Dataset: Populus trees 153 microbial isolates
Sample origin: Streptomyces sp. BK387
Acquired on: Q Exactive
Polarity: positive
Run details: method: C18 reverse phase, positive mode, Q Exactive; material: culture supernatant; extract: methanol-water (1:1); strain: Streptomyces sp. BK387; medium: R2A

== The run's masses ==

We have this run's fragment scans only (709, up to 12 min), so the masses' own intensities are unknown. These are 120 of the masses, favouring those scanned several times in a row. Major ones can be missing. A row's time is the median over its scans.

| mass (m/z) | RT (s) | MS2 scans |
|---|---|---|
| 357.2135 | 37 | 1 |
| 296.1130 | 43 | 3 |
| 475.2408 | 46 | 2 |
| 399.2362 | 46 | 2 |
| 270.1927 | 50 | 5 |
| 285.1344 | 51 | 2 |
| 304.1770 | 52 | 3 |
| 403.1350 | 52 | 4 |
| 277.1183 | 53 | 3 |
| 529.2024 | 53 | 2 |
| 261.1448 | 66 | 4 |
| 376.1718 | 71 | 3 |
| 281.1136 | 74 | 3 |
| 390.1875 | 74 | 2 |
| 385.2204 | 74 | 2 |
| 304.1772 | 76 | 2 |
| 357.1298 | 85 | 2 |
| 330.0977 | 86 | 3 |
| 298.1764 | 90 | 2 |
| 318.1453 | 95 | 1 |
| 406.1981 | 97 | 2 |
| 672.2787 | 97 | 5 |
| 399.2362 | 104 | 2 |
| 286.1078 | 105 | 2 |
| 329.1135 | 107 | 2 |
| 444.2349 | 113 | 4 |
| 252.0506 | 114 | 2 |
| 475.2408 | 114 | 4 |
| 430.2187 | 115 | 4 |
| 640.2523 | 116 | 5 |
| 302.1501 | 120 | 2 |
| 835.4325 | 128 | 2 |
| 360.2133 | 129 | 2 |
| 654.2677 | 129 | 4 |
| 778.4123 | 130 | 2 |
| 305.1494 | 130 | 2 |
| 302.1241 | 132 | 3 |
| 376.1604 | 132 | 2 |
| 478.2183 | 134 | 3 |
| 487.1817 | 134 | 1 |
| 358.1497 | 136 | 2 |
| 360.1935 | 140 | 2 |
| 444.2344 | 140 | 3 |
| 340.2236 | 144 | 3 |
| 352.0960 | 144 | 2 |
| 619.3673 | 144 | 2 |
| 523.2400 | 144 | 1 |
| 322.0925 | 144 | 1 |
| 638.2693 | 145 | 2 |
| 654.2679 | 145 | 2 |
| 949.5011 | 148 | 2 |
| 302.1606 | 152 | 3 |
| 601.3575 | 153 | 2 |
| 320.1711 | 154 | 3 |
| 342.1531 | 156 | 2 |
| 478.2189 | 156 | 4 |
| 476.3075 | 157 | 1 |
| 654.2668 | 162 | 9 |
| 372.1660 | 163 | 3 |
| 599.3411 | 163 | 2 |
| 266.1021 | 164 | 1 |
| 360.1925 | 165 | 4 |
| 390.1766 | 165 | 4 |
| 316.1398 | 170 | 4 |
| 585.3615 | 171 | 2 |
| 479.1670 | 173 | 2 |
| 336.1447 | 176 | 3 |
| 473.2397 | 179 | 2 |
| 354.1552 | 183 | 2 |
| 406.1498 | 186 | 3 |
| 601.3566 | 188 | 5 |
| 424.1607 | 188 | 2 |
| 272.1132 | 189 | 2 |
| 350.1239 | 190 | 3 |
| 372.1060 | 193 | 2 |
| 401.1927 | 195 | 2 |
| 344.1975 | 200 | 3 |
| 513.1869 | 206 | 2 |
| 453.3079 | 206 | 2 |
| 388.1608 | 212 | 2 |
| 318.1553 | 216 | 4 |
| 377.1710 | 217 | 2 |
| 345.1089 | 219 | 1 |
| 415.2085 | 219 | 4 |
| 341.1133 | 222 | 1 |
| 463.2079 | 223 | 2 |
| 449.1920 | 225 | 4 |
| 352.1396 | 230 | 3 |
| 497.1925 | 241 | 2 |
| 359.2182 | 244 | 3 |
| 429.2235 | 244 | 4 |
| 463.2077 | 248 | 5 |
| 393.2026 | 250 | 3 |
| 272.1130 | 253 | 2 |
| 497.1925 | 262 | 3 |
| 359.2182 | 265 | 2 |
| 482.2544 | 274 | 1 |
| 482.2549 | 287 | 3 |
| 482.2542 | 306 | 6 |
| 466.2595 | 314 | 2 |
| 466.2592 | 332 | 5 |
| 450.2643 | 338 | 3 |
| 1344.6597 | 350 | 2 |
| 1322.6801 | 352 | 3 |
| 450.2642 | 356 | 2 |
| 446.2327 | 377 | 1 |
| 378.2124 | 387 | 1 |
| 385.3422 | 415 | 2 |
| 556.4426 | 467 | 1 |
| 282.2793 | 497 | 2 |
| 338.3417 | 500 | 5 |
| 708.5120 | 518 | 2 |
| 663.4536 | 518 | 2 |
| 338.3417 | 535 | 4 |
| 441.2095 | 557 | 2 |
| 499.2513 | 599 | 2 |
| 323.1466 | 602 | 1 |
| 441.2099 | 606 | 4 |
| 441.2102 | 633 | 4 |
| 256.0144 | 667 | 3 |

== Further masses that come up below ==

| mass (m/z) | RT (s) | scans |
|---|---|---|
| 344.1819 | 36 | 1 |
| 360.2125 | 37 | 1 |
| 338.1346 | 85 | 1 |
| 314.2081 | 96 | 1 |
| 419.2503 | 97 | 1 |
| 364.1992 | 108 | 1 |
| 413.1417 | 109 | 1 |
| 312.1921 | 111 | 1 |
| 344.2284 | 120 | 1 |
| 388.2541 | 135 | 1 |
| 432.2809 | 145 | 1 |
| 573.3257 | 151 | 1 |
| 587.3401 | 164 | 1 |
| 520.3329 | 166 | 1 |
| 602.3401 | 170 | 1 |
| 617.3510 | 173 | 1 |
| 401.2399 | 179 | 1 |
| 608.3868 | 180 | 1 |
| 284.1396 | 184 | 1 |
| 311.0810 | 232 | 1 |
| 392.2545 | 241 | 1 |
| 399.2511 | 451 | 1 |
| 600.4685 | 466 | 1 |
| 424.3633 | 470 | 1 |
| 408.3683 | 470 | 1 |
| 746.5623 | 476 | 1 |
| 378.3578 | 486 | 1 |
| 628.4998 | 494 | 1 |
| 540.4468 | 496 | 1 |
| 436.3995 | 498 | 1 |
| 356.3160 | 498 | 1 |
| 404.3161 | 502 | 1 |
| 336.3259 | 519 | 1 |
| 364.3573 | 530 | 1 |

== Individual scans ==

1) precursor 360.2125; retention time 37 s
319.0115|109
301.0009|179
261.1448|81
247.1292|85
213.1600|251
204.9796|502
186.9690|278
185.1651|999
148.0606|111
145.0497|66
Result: Tentatively Val-Leu-Glu, CC(C)CC(NC(=O)C(N)C(C)C)C(=O)NC(CCC(=O)O)C(=O)O or a related isomer (C16H29N3O6, [M+H]+). (p = 0.50).
Peaks:
  m/z 145.0497 C6H9O4+
  m/z 148.0606 C5H10NO4+
  m/z 185.1651 C10H21N2O+ (C6H9NO5 lost)
  m/z 213.1600 C11H21N2O2+ (C5H9NO4 lost)
  m/z 247.1292 C10H19N2O5+ (C6H11NO lost)
  m/z 261.1448 C11H21N2O5+ (C5H9NO lost)

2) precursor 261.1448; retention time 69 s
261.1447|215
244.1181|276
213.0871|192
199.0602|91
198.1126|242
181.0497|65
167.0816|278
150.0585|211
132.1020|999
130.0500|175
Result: Likely gamma-Glutamylleucine, CC(C)CC(NC(=O)CCC(N)C(=O)O)C(=O)O or a close isomer (C11H20N2O5, [M+H]+). (p = 0.73). Class: Carboxylic acids and derivatives.
Possible structures for C11H20N2O5 [M+H]+ (probability):
  gamma-Glutamylleucine, CC(C)CC(NC(=O)CCC(N)C(=O)O)C(=O)O 28%
  gamma-Glu-Ile, CCC(C)C(NC(=O)CCC(N)C(=O)O)C(=O)O 9%
  something else 63%
Peaks:
  m/z 130.0500 C5H8NO3+ (C6H13NO2 lost)
  m/z 132.1020 C6H14NO2+ (C5H7NO3 lost)
  m/z 167.0816 C8H11N2O2+
  m/z 198.1126 C10H16NO3+ (CH5NO2 lost)
  m/z 213.0871 C9H13N2O4+
  m/z 244.1181 C11H18NO5+ (NH3 lost)
  m/z 261.1447 precursor

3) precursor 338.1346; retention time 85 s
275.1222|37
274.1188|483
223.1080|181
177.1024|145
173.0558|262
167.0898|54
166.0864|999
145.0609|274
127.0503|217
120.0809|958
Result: Tentatively Asp-Gly-Phe, NC(CC(=O)O)C(=O)NCC(=O)NC(Cc1ccccc1)C(=O)O or a related isomer (C15H19N3O6, [M+H]+). (p = 0.64).
Peaks:
  m/z 120.0809 C8H10N+
  m/z 127.0503 C5H7N2O2+
  m/z 145.0609 C5H9N2O3+ (C10H11NO3 lost)
  m/z 166.0864 C9H12NO2+ (C6H8N2O4 lost)
  m/z 173.0558 C6H9N2O4+ (C9H11NO2 lost)
  m/z 177.1024 C10H13N2O+ (C5H7NO5 lost)
  m/z 223.1080 C11H15N2O3+ (C4H5NO3 lost)
  m/z 274.1188 C14H16N3O3+ (CH2O2 + H2O lost)

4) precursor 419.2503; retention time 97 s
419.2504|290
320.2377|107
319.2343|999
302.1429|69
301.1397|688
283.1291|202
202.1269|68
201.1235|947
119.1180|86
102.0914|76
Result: [M+H]+ of C18H34N4O7; best candidate, uncertain: bisucaberin B, NCCCCCN(O)C(=O)CCC(=O)NCCCCCN(O)C(=O)CCC(=O)O. (p = 0.60). Class: Fatty Acyls.
Possible structures for C18H34N4O7 [M+H]+ (probability):
  bisucaberin B, NCCCCCN(O)C(=O)CCC(=O)NCCCCCN(O)C(=O)CCC(=O)O 60%
  something else 40%
Peaks:
  m/z 102.0914 C5H12NO+
  m/z 119.1180 C5H15N2O+
  m/z 201.1235 C9H17N2O3+
  m/z 301.1397 C13H21N2O6+ (C5H14N2O lost)
  m/z 319.2343 C14H31N4O4+ (C4H4O3 lost)
  m/z 419.2504 precursor

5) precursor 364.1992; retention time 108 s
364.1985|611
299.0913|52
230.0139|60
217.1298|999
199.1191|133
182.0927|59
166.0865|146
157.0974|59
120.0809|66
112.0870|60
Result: Tentatively CC(=O)NC(CCCN=C(N)N)C(=O)NC(Cc1ccccc1)C(=O)O or a related isomer (C17H25N5O4, [M+H]+). (p = 0.52). Class: Polypeptides.
Possible structures for C17H25N5O4 [M+H]+ (probability):
  CC(=O)NC(CCCN=C(N)N)C(=O)NC(Cc1ccccc1)C(=O)O 41%
  something else 59%
Peaks:
  m/z 112.0870 C5H10N3+
  m/z 120.0809 C8H10N+
  m/z 157.0974 C7H13N2O2+
  m/z 166.0865 C9H12NO2+ (C8H14N4O2 lost)
  m/z 182.0927 C8H12N3O2+ (C9H14N2O2 lost)
  m/z 199.1191 C8H15N4O2+ (C9H11NO2 lost)
  m/z 217.1298 C8H17N4O3+ (C9H9NO lost)
  m/z 364.1985 precursor

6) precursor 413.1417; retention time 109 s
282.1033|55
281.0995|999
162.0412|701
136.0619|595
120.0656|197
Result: Tentative: N6-Threonylcarbamoyladenosine (C15H20N6O8, [M+H]+), CC(O)C(NC(=O)Nc1ncnc2c1ncn2C1OC(CO)C(O)C1O)C(=O)O, or a close isomer. Compound class: Nucleosides, nucleotides, and analogues > Purine nucleosides.
Peaks:
  m/z 120.0656 C4H10NO3+
  m/z 136.0619 C5H6N5+
  m/z 162.0412 C6H4N5O+
  m/z 281.0995 C10H13N6O4+ (C5H8O4 lost)

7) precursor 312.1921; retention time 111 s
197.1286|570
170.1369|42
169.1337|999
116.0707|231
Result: Tentatively Pro-Val-Pro, CC(C)C(NC(=O)C1CCCN1)C(=O)N1CCCC1C(=O)O or a related isomer (C15H25N3O4, [M+H]+). (p = 0.52). Class: Carboxylic acids and derivatives.
Possible structures for C15H25N3O4 [M+H]+ (probability):
  Pro-Val-Pro, CC(C)C(NC(=O)C1CCCN1)C(=O)N1CCCC1C(=O)O 30%
  Val-pro-pro, CC(C)C(N)C(=O)N1CCCC1C(=O)N1CCCC1C(=O)O 11%
  something else 59%
Peaks:
  m/z 116.0707 C5H10NO2+ (C10H16N2O2 lost)
  m/z 169.1337 C9H17N2O+ (C6H9NO3 lost)
  m/z 197.1286 C10H17N2O2+ (C5H9NO2 lost)

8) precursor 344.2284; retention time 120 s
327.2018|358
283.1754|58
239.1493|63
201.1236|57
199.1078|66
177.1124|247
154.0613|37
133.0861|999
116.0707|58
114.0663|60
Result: [M+NH4]+ of C14H30O8, probably heptaethylene glycol, OCCOCCOCCOCCOCCOCCOCCO. (p = 0.80).
Possible structures for C14H30O8 [M+NH4]+ (probability):
  heptaethylene glycol, OCCOCCOCCOCCOCCOCCOCCO 80%
  something else 20%
Peaks:
  m/z 133.0861 C6H13O3+
  m/z 177.1124 C8H17O4+
  m/z 239.1493 C10H23O6+ (C4H11NO2 lost)
  m/z 283.1754 C12H27O7+ (C2H7NO lost)
  m/z 327.2018 C14H31O8+ (NH3 lost)

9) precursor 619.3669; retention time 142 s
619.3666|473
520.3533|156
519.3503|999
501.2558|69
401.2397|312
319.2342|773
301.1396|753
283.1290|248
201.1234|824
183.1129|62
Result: Tentative: Desferrioxamine G1 (C27H50N6O10, [M+H]+), C(CCCCN)N(O)C(=O)CCC(=O)NCCCCCN(O)C(=O)CCC(=O)NCCCCCN(O)C(=O)CCC(=O)O, or a close isomer. Belongs to Lipids and lipid-like molecules / Fatty Acyls.
Peaks:
  m/z 201.1234 C9H17N2O3+
  m/z 301.1396 C13H21N2O6+
  m/z 319.2342 C14H31N4O4+
  m/z 519.3503 C23H47N6O7+ (C4H4O3 lost)
  m/z 619.3666 precursor

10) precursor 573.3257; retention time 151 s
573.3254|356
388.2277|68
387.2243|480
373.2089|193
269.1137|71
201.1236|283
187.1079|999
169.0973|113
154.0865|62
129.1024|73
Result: Level 3: C25H44N6O9 | [M+H]+ | 1,11,21-trihydroxy-1,6,11,16,21,26-hexazacyclohentriacontane-2,5,12,15,22,25-hexone or isomer | O=C1CCC(=O)N(O)CCCCCNC(=O)CCC(=O)N(O)CCCCNC(=O)CCC(=O)N(O)CCCCN1. Class: Macrolactams.
Peaks:
  m/z 154.0865 C8H12NO2+
  m/z 169.0973 C8H13N2O2+
  m/z 187.1079 C8H15N2O3+
  m/z 201.1236 C9H17N2O3+
  m/z 373.2089 C16H29N4O6+
  m/z 387.2243 C17H31N4O6+ (C8H14N2O3 lost)
  m/z 573.3254 precursor

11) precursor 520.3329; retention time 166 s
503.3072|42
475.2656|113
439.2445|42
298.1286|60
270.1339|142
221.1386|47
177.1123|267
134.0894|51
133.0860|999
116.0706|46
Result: [M+NH4]+ of C22H46O12; best candidate, uncertain: undecaethylene glycol, OCCOCCOCCOCCOCCOCCOCCOCCOCCOCCOCCO. (p = 0.69).
Possible structures for C22H46O12 [M+NH4]+ (probability):
  undecaethylene glycol, OCCOCCOCCOCCOCCOCCOCCOCCOCCOCCOCCO 69%
  something else 31%
Peaks:
  m/z 133.0860 C6H13O3+
  m/z 177.1123 C8H17O4+
  m/z 221.1386 C10H21O5+
  m/z 270.1339 C13H20NO5+
  m/z 503.3072 C22H47O12+ (NH3 lost)

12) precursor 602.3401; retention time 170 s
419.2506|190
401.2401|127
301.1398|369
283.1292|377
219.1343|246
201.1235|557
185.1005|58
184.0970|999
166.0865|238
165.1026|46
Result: Tentatively O=C1CCC(=O)N(O)CCCCCNC(=O)CCC(=O)N(O)CCCCCOC(=O)CCC(=O)N(O)CCCCCN1 or a related isomer (C27H47N5O10, [M+H]+). (p = 0.52).
Possible structures for C27H47N5O10 [M+H]+ (probability):
  O=C1CCC(=O)N(O)CCCCCNC(=O)CCC(=O)N(O)CCCCCOC(=O)CCC(=O)N(O)CCCCCN1 28%
  something else 72%
Peaks:
  m/z 165.1026 C9H13N2O+
  m/z 166.0865 C9H12NO2+
  m/z 184.0970 C9H14NO3+
  m/z 201.1235 C9H17N2O3+
  m/z 219.1343 C9H19N2O4+
  m/z 283.1292 C13H19N2O5+
  m/z 301.1398 C13H21N2O6+
  m/z 419.2506 C18H35N4O7+ (C9H13NO3 lost)

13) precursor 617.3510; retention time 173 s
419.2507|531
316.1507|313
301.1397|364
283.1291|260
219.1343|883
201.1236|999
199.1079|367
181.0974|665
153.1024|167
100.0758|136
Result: Tentatively O=C1CCC(=O)N(O)CCCCCNC(=O)CCC(=O)N(O)CCCCCN(O)C(=O)CCC(=O)N(O)CCCCCN1 or a related isomer (C27H48N6O10, [M+H]+). (p = 0.52).
Peaks:
  m/z 100.0758 C5H10NO+
  m/z 153.1024 C8H13N2O+
  m/z 181.0974 C9H13N2O2+
  m/z 199.1079 C9H15N2O3+
  m/z 201.1236 C9H17N2O3+
  m/z 219.1343 C9H19N2O4+
  m/z 283.1291 C13H19N2O5+
  m/z 301.1397 C13H21N2O6+
  m/z 316.1507 C13H22N3O6+
  m/z 419.2507 C18H35N4O7+ (C9H14N2O3 lost)

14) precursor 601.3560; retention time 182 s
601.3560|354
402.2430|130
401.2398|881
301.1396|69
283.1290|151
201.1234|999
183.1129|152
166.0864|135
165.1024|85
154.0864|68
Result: Neutral formula C27H48N6O9 ([M+H]+); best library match deferrioxamine E, SMILES O=C1CCC(=O)N(O)CCCCCNC(=O)CCC(=O)N(O)CCCCCNC(=O)CCC(=O)N(O)CCCCCN1. Class: Phenylpropanoids and polyketides / Macrolactams.
Peaks:
  m/z 154.0864 C8H12NO2+
  m/z 165.1024 C9H13N2O+
  m/z 166.0864 C9H12NO2+
  m/z 183.1129 C9H15N2O2+
  m/z 201.1234 C9H17N2O3+
  m/z 283.1290 C13H19N2O5+
  m/z 301.1396 C13H21N2O6+
  m/z 401.2398 C18H33N4O6+
  m/z 601.3560 precursor

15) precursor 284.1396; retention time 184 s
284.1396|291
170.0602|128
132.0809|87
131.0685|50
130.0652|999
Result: cyclo(L-Trp-L-Pro), C16H17N3O2, [M+H]+, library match (level 2). SMILES O=C1NC(Cc2c[nH]c3ccccc23)C(=O)N2CCCC12. Compound class: Carboxylic acids and derivatives.
Peaks:
  m/z 130.0652 C9H8N+ indolylmethyl (quinolinium)
  m/z 132.0809 C9H10N+ (C7H8N2O2 lost)
  m/z 170.0602 C11H8NO+ (C5H10N2O lost)
  m/z 284.1396 precursor

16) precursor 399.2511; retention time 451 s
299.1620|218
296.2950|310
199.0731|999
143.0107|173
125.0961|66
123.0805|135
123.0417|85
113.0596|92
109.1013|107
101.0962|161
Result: [M+H]+ of C18H39O7P, probably Tri(butoxyethyl)phosphate, CCCCOCCOP(=O)(OCCOCCCC)OCCOCCCC. (p = 0.90). Class: Organic phosphoric acids and derivatives.
Possible structures for C18H39O7P [M+H]+ (probability):
  Tri(butoxyethyl)phosphate, CCCCOCCOP(=O)(OCCOCCCC)OCCOCCCC 90%
  something else 10%
Peaks:
  m/z 101.0962 C6H13O+
  m/z 109.1013 C8H13+
  m/z 113.0596 C6H9O2+
  m/z 123.0805 C8H11O+
  m/z 125.0961 C8H13O+
  m/z 143.0107 C2H8O5P+
  m/z 199.0731 C6H16O5P+
  m/z 299.1620 C12H28O6P+ (C6H12O lost)

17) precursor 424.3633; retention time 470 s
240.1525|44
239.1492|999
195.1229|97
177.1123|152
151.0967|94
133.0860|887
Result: Likely Laureth-5, CCCCCCCCCCCCOCCOCCOCCOCCOCCO or a close isomer (C22H46O6, [M+NH4]+). (p = 0.79).
Possible structures for C22H46O6 [M+NH4]+ (probability):
  Laureth-5, CCCCCCCCCCCCOCCOCCOCCOCCOCCO 44%
  CCCCCCCCCCC(C)OCCOCCOCCOCCOCCO 17%
  CCCCCCCCCC(CC)OCCOCCOCCOCCOCCO 4%
  CCCCCCCC(CCCC)OCCOCCOCCOCCOCCO 3%
  something else 32%
Peaks:
  m/z 151.0967 C6H15O4+
  m/z 195.1229 C8H19O5+
  m/z 239.1492 C10H23O6+ (C12H27N lost)

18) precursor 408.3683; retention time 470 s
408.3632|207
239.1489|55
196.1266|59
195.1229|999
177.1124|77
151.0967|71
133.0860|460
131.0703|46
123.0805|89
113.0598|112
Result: Tentatively 2-[2-[2-(2-tetradecoxyethoxy)ethoxy]ethoxy]ethanol, CCCCCCCCCCCCCCOCCOCCOCCOCCO or a related isomer (C22H46O5, [M+NH4]+). (p = 0.68).
Peaks:
  m/z 113.0598 C6H9O2+
  m/z 123.0805 C8H11O+
  m/z 131.0703 C6H11O3+
  m/z 151.0967 C6H15O4+
  m/z 195.1229 C8H19O5+

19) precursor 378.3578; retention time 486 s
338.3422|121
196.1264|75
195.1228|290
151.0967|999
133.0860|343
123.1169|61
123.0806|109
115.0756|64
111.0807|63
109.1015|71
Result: Tentatively 2-[2-(2-pentadecoxyethoxy)ethoxy]ethanol, CCCCCCCCCCCCCCCOCCOCCOCCO or a related isomer (C21H44O4, [M+NH4]+). (p = 0.55).
Peaks:
  m/z 109.1015 C8H13+
  m/z 111.0807 C7H11O+
  m/z 115.0756 C6H11O2+
  m/z 123.0806 C8H11O+
  m/z 123.1169 C9H15+
  m/z 151.0967 C6H15O4+

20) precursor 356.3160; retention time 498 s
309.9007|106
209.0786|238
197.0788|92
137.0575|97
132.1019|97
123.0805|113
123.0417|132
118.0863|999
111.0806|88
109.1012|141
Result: Likely N-Palmitoyl valine, CCCCCCCCCCCCCCCC(=O)NC(C(=O)O)C(C)C or a close isomer (C21H41NO3, [M+H]+). (p = 0.76). Class: Carboxylic acids and derivatives.
Possible structures for C21H41NO3 [M+H]+ (probability):
  N-Palmitoyl valine, CCCCCCCCCCCCCCCC(=O)NC(C(=O)O)C(C)C 10%
  something else 90%
Peaks:
  m/z 109.1012 C8H13+
  m/z 111.0806 C7H11O+
  m/z 118.0863 C5H12NO2+
  m/z 123.0805 C8H11O+
  m/z 132.1019 C6H14NO2+

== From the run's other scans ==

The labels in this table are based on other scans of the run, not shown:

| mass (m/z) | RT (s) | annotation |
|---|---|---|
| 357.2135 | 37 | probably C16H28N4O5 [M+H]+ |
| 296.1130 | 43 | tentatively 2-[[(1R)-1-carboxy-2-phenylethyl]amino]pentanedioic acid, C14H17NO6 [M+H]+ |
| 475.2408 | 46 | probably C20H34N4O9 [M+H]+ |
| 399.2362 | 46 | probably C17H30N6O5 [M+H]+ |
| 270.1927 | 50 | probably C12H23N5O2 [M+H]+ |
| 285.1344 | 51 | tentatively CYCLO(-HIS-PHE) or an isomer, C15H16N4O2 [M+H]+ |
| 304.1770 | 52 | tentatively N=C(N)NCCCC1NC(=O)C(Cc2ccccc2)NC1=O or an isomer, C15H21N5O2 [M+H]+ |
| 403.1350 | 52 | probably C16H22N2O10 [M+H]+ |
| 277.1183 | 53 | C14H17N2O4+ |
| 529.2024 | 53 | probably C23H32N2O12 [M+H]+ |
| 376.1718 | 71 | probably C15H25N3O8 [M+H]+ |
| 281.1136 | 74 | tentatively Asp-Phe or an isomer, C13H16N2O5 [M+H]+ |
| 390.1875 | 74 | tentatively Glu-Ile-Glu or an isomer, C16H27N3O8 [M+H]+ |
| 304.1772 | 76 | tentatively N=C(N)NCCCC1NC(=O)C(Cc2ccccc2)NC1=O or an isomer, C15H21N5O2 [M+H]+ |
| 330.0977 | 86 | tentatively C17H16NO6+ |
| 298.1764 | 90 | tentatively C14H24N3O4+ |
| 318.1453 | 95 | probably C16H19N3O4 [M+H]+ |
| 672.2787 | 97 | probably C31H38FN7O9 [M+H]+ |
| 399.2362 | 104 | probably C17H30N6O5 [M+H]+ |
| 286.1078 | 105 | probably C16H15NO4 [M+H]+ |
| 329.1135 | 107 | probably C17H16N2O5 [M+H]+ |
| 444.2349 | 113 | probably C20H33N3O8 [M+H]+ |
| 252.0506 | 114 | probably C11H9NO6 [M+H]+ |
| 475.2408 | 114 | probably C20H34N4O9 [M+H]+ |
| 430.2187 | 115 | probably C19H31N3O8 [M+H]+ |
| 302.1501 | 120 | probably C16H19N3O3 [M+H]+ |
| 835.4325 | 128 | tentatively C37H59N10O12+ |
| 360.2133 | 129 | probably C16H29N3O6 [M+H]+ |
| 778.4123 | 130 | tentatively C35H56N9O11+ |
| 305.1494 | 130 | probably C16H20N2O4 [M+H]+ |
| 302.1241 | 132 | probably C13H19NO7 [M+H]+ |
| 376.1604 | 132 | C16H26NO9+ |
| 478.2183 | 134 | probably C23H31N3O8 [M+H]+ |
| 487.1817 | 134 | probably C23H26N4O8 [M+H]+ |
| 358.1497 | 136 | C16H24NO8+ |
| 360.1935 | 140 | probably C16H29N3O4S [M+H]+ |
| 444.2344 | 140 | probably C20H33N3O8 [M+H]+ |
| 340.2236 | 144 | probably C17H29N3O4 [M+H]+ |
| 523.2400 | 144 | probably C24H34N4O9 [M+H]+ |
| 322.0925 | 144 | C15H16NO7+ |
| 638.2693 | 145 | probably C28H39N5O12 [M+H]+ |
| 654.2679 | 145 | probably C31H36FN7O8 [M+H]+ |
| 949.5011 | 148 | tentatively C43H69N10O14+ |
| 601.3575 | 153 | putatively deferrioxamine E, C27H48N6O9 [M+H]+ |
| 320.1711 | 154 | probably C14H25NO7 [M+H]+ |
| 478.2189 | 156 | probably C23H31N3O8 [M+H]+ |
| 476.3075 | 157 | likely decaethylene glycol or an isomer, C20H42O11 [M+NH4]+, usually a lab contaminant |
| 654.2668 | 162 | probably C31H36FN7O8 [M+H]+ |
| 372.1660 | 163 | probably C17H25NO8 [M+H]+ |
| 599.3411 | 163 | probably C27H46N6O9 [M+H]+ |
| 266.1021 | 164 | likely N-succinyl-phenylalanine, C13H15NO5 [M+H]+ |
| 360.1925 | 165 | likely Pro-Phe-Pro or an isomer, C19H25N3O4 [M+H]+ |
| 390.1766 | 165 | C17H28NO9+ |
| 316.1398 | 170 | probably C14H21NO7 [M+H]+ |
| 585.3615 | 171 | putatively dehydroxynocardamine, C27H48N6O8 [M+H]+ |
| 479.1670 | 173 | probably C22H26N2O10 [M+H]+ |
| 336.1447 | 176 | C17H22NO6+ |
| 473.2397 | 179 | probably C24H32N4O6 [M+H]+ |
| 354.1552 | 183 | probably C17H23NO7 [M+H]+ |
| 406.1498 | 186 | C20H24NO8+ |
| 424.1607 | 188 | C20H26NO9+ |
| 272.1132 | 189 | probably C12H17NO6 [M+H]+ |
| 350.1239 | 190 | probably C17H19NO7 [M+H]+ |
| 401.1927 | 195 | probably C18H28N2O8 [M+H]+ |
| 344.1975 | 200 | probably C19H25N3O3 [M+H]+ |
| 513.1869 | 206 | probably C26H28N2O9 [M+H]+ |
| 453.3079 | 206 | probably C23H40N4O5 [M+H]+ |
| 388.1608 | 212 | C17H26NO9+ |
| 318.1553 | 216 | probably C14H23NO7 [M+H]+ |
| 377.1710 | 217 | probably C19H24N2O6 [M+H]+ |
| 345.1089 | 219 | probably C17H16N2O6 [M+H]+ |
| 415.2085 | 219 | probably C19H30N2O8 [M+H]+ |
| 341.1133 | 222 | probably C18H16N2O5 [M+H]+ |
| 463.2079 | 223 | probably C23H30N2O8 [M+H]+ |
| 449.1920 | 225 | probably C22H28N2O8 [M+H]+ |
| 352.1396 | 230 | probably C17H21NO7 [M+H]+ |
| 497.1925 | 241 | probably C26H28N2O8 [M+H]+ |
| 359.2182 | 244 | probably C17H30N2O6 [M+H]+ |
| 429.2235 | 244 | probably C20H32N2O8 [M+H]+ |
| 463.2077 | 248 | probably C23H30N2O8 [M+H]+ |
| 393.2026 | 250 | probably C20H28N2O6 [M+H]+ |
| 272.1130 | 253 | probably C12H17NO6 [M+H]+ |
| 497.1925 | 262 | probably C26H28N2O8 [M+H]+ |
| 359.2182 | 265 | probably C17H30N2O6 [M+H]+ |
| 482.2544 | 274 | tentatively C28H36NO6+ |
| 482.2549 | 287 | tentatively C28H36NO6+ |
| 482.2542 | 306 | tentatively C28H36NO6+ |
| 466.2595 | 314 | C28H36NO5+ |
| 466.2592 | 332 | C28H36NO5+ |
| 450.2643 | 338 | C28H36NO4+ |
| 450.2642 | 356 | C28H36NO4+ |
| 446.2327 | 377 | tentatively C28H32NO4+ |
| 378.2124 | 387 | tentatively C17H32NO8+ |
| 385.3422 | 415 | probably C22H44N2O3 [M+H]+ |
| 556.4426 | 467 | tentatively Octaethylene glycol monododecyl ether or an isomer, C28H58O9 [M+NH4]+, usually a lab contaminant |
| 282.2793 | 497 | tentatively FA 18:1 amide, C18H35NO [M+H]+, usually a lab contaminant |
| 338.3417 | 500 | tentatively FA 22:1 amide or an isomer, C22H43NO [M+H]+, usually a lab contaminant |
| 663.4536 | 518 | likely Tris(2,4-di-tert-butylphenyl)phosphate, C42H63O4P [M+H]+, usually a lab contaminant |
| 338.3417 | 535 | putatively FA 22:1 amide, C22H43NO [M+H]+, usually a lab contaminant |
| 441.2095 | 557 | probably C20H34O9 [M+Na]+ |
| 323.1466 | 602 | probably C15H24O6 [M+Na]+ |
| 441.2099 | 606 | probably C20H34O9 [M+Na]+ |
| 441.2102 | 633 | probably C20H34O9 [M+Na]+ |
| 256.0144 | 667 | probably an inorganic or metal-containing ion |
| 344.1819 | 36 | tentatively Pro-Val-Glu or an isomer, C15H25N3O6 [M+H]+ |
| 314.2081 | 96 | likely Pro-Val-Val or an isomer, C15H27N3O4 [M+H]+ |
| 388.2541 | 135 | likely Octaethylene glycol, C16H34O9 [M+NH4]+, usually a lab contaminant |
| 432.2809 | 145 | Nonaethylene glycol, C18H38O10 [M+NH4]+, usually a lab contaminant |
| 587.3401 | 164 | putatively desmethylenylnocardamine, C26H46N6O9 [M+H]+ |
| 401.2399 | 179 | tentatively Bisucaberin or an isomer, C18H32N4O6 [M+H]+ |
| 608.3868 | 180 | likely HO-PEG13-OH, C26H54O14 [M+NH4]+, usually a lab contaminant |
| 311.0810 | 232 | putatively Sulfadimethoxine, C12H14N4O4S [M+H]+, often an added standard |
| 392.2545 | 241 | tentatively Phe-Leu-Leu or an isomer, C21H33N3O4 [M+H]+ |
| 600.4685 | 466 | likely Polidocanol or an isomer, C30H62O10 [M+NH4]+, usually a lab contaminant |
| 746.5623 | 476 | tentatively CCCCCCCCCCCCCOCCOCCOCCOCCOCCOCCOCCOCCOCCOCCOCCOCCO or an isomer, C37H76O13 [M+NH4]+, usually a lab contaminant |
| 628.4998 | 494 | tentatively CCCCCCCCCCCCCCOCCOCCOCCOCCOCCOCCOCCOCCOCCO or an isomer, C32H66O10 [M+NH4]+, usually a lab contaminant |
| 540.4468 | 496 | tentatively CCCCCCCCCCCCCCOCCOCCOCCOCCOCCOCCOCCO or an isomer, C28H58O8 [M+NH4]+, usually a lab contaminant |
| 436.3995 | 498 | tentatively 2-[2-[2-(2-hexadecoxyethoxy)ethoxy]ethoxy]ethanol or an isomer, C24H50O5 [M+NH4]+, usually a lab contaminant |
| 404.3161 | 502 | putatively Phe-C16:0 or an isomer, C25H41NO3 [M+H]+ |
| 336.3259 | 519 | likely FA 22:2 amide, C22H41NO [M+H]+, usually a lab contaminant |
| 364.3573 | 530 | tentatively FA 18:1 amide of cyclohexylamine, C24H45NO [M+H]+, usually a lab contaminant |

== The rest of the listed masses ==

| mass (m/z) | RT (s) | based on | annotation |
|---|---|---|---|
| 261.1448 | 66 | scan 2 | likely gamma-Glutamylleucine or an isomer, C11H20N2O5 [M+H]+ |
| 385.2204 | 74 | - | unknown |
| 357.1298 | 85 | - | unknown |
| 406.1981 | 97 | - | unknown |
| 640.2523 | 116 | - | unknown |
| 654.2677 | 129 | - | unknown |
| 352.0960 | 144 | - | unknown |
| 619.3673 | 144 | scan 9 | tentatively Desferrioxamine G1 or an isomer, C27H50N6O10 [M+H]+ |
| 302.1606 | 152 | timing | probably [M+H-H2O]+ of the molecule that gives 320.1711 (C14H25NO7) |
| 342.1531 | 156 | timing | probably [M+Na]+ of the molecule that gives 320.1711 (C14H25NO7) |
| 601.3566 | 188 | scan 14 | putatively deferrioxamine E, C27H48N6O9 [M+H]+ |
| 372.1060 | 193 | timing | probably [M+Na]+ of the molecule that gives 350.1239 (C17H19NO7) |
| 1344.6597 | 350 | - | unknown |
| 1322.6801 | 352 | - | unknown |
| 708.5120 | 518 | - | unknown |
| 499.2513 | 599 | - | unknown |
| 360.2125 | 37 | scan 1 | tentatively Val-Leu-Glu or an isomer, C16H29N3O6 [M+H]+ |
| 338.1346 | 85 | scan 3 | tentatively Asp-Gly-Phe or an isomer, C15H19N3O6 [M+H]+ |
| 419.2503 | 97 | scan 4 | tentatively bisucaberin B, C18H34N4O7 [M+H]+ |
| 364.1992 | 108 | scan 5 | tentatively CC(=O)NC(CCCN=C(N)N)C(=O)NC(Cc1ccccc1)C(=O)O or an isomer, C17H25N5O4 [M+H]+ |
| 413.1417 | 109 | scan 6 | tentatively N6-Threonylcarbamoyladenosine or an isomer, C15H20N6O8 [M+H]+ |
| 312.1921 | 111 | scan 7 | tentatively Pro-Val-Pro or an isomer, C15H25N3O4 [M+H]+ |
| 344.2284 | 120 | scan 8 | likely heptaethylene glycol, C14H30O8 [M+NH4]+, usually a lab contaminant |
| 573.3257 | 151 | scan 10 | tentatively 1,11,21-trihydroxy-1,6,11,16,21,26-hexazacyclohentriacontane-2,5,12,15,22,25-hexone or an isomer, C25H44N6O9 [M+H]+ |
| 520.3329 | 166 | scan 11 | tentatively undecaethylene glycol, C22H46O12 [M+NH4]+, usually a lab contaminant |
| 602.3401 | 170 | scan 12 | tentatively O=C1CCC(=O)N(O)CCCCCNC(=O)CCC(=O)N(O)CCCCCOC(=O)CCC(=O)N(O)CCCCCN1 or an isomer, C27H47N5O10 [M+H]+ |
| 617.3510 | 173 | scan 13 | tentatively O=C1CCC(=O)N(O)CCCCCNC(=O)CCC(=O)N(O)CCCCCN(O)C(=O)CCC(=O)N(O)CCCCCN1 or an isomer, C27H48N6O10 [M+H]+ |
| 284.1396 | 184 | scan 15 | putatively cyclo(L-Trp-L-Pro), C16H17N3O2 [M+H]+ |
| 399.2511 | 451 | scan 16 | likely Tri(butoxyethyl)phosphate, C18H39O7P [M+H]+, usually a lab contaminant |
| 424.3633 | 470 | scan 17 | likely Laureth-5 or an isomer, C22H46O6 [M+NH4]+, usually a lab contaminant |
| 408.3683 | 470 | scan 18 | tentatively 2-[2-[2-(2-tetradecoxyethoxy)ethoxy]ethoxy]ethanol or an isomer, C22H46O5 [M+NH4]+, usually a lab contaminant |
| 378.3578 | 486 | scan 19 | tentatively 2-[2-(2-pentadecoxyethoxy)ethoxy]ethanol or an isomer, C21H44O4 [M+NH4]+, usually a lab contaminant |
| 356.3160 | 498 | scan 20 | likely N-Palmitoyl valine or an isomer, C21H41NO3 [M+H]+ |

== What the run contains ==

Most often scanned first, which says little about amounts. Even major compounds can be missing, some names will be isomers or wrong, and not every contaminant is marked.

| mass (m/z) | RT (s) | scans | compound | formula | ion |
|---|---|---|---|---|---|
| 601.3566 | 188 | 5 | putatively deferrioxamine E | C27H48N6O9 | [M+H]+ |
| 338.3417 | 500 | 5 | tentatively FA 22:1 amide or an isomer, usually a lab contaminant | C22H43NO | [M+H]+ |
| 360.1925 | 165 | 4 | likely Pro-Phe-Pro or an isomer | C19H25N3O4 | [M+H]+ |
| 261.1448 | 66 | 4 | likely gamma-Glutamylleucine or an isomer | C11H20N2O5 | [M+H]+ |
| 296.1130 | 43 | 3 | tentatively 2-[[(1R)-1-carboxy-2-phenylethyl]amino]pentanedioic acid | C14H17NO6 | [M+H]+ |
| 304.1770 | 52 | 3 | tentatively N=C(N)NCCCC1NC(=O)C(Cc2ccccc2)NC1=O or an isomer | C15H21N5O2 | [M+H]+ |
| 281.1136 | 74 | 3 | tentatively Asp-Phe or an isomer | C13H16N2O5 | [M+H]+ |
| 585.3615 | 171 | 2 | putatively dehydroxynocardamine | C27H48N6O8 | [M+H]+ |
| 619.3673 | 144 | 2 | tentatively Desferrioxamine G1 or an isomer | C27H50N6O10 | [M+H]+ |
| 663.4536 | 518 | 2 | likely Tris(2,4-di-tert-butylphenyl)phosphate, usually a lab contaminant | C42H63O4P | [M+H]+ |
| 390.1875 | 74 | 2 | tentatively Glu-Ile-Glu or an isomer | C16H27N3O8 | [M+H]+ |
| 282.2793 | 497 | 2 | tentatively FA 18:1 amide, usually a lab contaminant | C18H35NO | [M+H]+ |
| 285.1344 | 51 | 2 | tentatively CYCLO(-HIS-PHE) or an isomer | C15H16N4O2 | [M+H]+ |
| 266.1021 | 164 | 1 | likely N-succinyl-phenylalanine | C13H15NO5 | [M+H]+ |
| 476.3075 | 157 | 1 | likely decaethylene glycol or an isomer, usually a lab contaminant | C20H42O11 | [M+NH4]+ |
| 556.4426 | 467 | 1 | tentatively Octaethylene glycol monododecyl ether or an isomer, usually a lab contaminant | C28H58O9 | [M+NH4]+ |
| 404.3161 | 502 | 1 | putatively Phe-C16:0 or an isomer | C25H41NO3 | [M+H]+ |
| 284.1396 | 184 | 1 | putatively cyclo(L-Trp-L-Pro) | C16H17N3O2 | [M+H]+ |
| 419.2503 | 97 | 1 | tentatively bisucaberin B | C18H34N4O7 | [M+H]+ |
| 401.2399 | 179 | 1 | tentatively Bisucaberin or an isomer | C18H32N4O6 | [M+H]+ |
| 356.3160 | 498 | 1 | likely N-Palmitoyl valine or an isomer | C21H41NO3 | [M+H]+ |
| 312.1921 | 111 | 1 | tentatively Pro-Val-Pro or an isomer | C15H25N3O4 | [M+H]+ |
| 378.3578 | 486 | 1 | tentatively 2-[2-(2-pentadecoxyethoxy)ethoxy]ethanol or an isomer, usually a lab contaminant | C21H44O4 | [M+NH4]+ |
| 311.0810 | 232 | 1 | putatively Sulfadimethoxine, often an added standard | C12H14N4O4S | [M+H]+ |
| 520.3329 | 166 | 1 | tentatively undecaethylene glycol, usually a lab contaminant | C22H46O12 | [M+NH4]+ |
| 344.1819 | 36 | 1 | tentatively Pro-Val-Glu or an isomer | C15H25N3O6 | [M+H]+ |
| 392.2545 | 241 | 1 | tentatively Phe-Leu-Leu or an isomer | C21H33N3O4 | [M+H]+ |
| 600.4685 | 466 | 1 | likely Polidocanol or an isomer, usually a lab contaminant | C30H62O10 | [M+NH4]+ |
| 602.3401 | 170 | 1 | tentatively O=C1CCC(=O)N(O)CCCCCNC(=O)CCC(=O)N(O)CCCCCOC(=O)CCC(=O)N(O)CCCCCN1 or an isomer | C27H47N5O10 | [M+H]+ |
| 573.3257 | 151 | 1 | tentatively 1,11,21-trihydroxy-1,6,11,16,21,26-hexazacyclohentriacontane-2,5,12,15,22,25-hexone or an isomer | C25H44N6O9 | [M+H]+ |
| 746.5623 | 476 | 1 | tentatively CCCCCCCCCCCCCOCCOCCOCCOCCOCCOCCOCCOCCOCCOCCOCCOCCO or an isomer, usually a lab contaminant | C37H76O13 | [M+NH4]+ |
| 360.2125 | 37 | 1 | tentatively Val-Leu-Glu or an isomer | C16H29N3O6 | [M+H]+ |
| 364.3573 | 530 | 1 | tentatively FA 18:1 amide of cyclohexylamine, usually a lab contaminant | C24H45NO | [M+H]+ |
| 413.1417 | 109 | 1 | tentatively N6-Threonylcarbamoyladenosine or an isomer | C15H20N6O8 | [M+H]+ |
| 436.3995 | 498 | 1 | tentatively 2-[2-[2-(2-hexadecoxyethoxy)ethoxy]ethoxy]ethanol or an isomer, usually a lab contaminant | C24H50O5 | [M+NH4]+ |
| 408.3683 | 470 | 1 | tentatively 2-[2-[2-(2-tetradecoxyethoxy)ethoxy]ethoxy]ethanol or an isomer, usually a lab contaminant | C22H46O5 | [M+NH4]+ |
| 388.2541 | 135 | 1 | likely Octaethylene glycol, usually a lab contaminant | C16H34O9 | [M+NH4]+ |
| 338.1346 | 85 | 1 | tentatively Asp-Gly-Phe or an isomer | C15H19N3O6 | [M+H]+ |
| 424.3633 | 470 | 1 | likely Laureth-5 or an isomer, usually a lab contaminant | C22H46O6 | [M+NH4]+ |
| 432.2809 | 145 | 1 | Nonaethylene glycol, usually a lab contaminant | C18H38O10 | [M+NH4]+ |
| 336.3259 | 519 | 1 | likely FA 22:2 amide, usually a lab contaminant | C22H41NO | [M+H]+ |
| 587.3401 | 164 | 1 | putatively desmethylenylnocardamine | C26H46N6O9 | [M+H]+ |
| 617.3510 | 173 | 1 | tentatively O=C1CCC(=O)N(O)CCCCCNC(=O)CCC(=O)N(O)CCCCCN(O)C(=O)CCC(=O)N(O)CCCCCN1 or an isomer | C27H48N6O10 | [M+H]+ |
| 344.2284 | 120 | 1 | likely heptaethylene glycol, usually a lab contaminant | C14H30O8 | [M+NH4]+ |
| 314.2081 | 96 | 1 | likely Pro-Val-Val or an isomer | C15H27N3O4 | [M+H]+ |
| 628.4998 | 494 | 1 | tentatively CCCCCCCCCCCCCCOCCOCCOCCOCCOCCOCCOCCOCCOCCO or an isomer, usually a lab contaminant | C32H66O10 | [M+NH4]+ |
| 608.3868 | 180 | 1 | likely HO-PEG13-OH, usually a lab contaminant | C26H54O14 | [M+NH4]+ |
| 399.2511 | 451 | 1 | likely Tri(butoxyethyl)phosphate, usually a lab contaminant | C18H39O7P | [M+H]+ |
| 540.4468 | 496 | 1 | tentatively CCCCCCCCCCCCCCOCCOCCOCCOCCOCCOCCOCCO or an isomer, usually a lab contaminant | C28H58O8 | [M+NH4]+ |
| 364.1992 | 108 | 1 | tentatively CC(=O)NC(CCCN=C(N)N)C(=O)NC(Cc1ccccc1)C(=O)O or an isomer | C17H25N5O4 | [M+H]+ |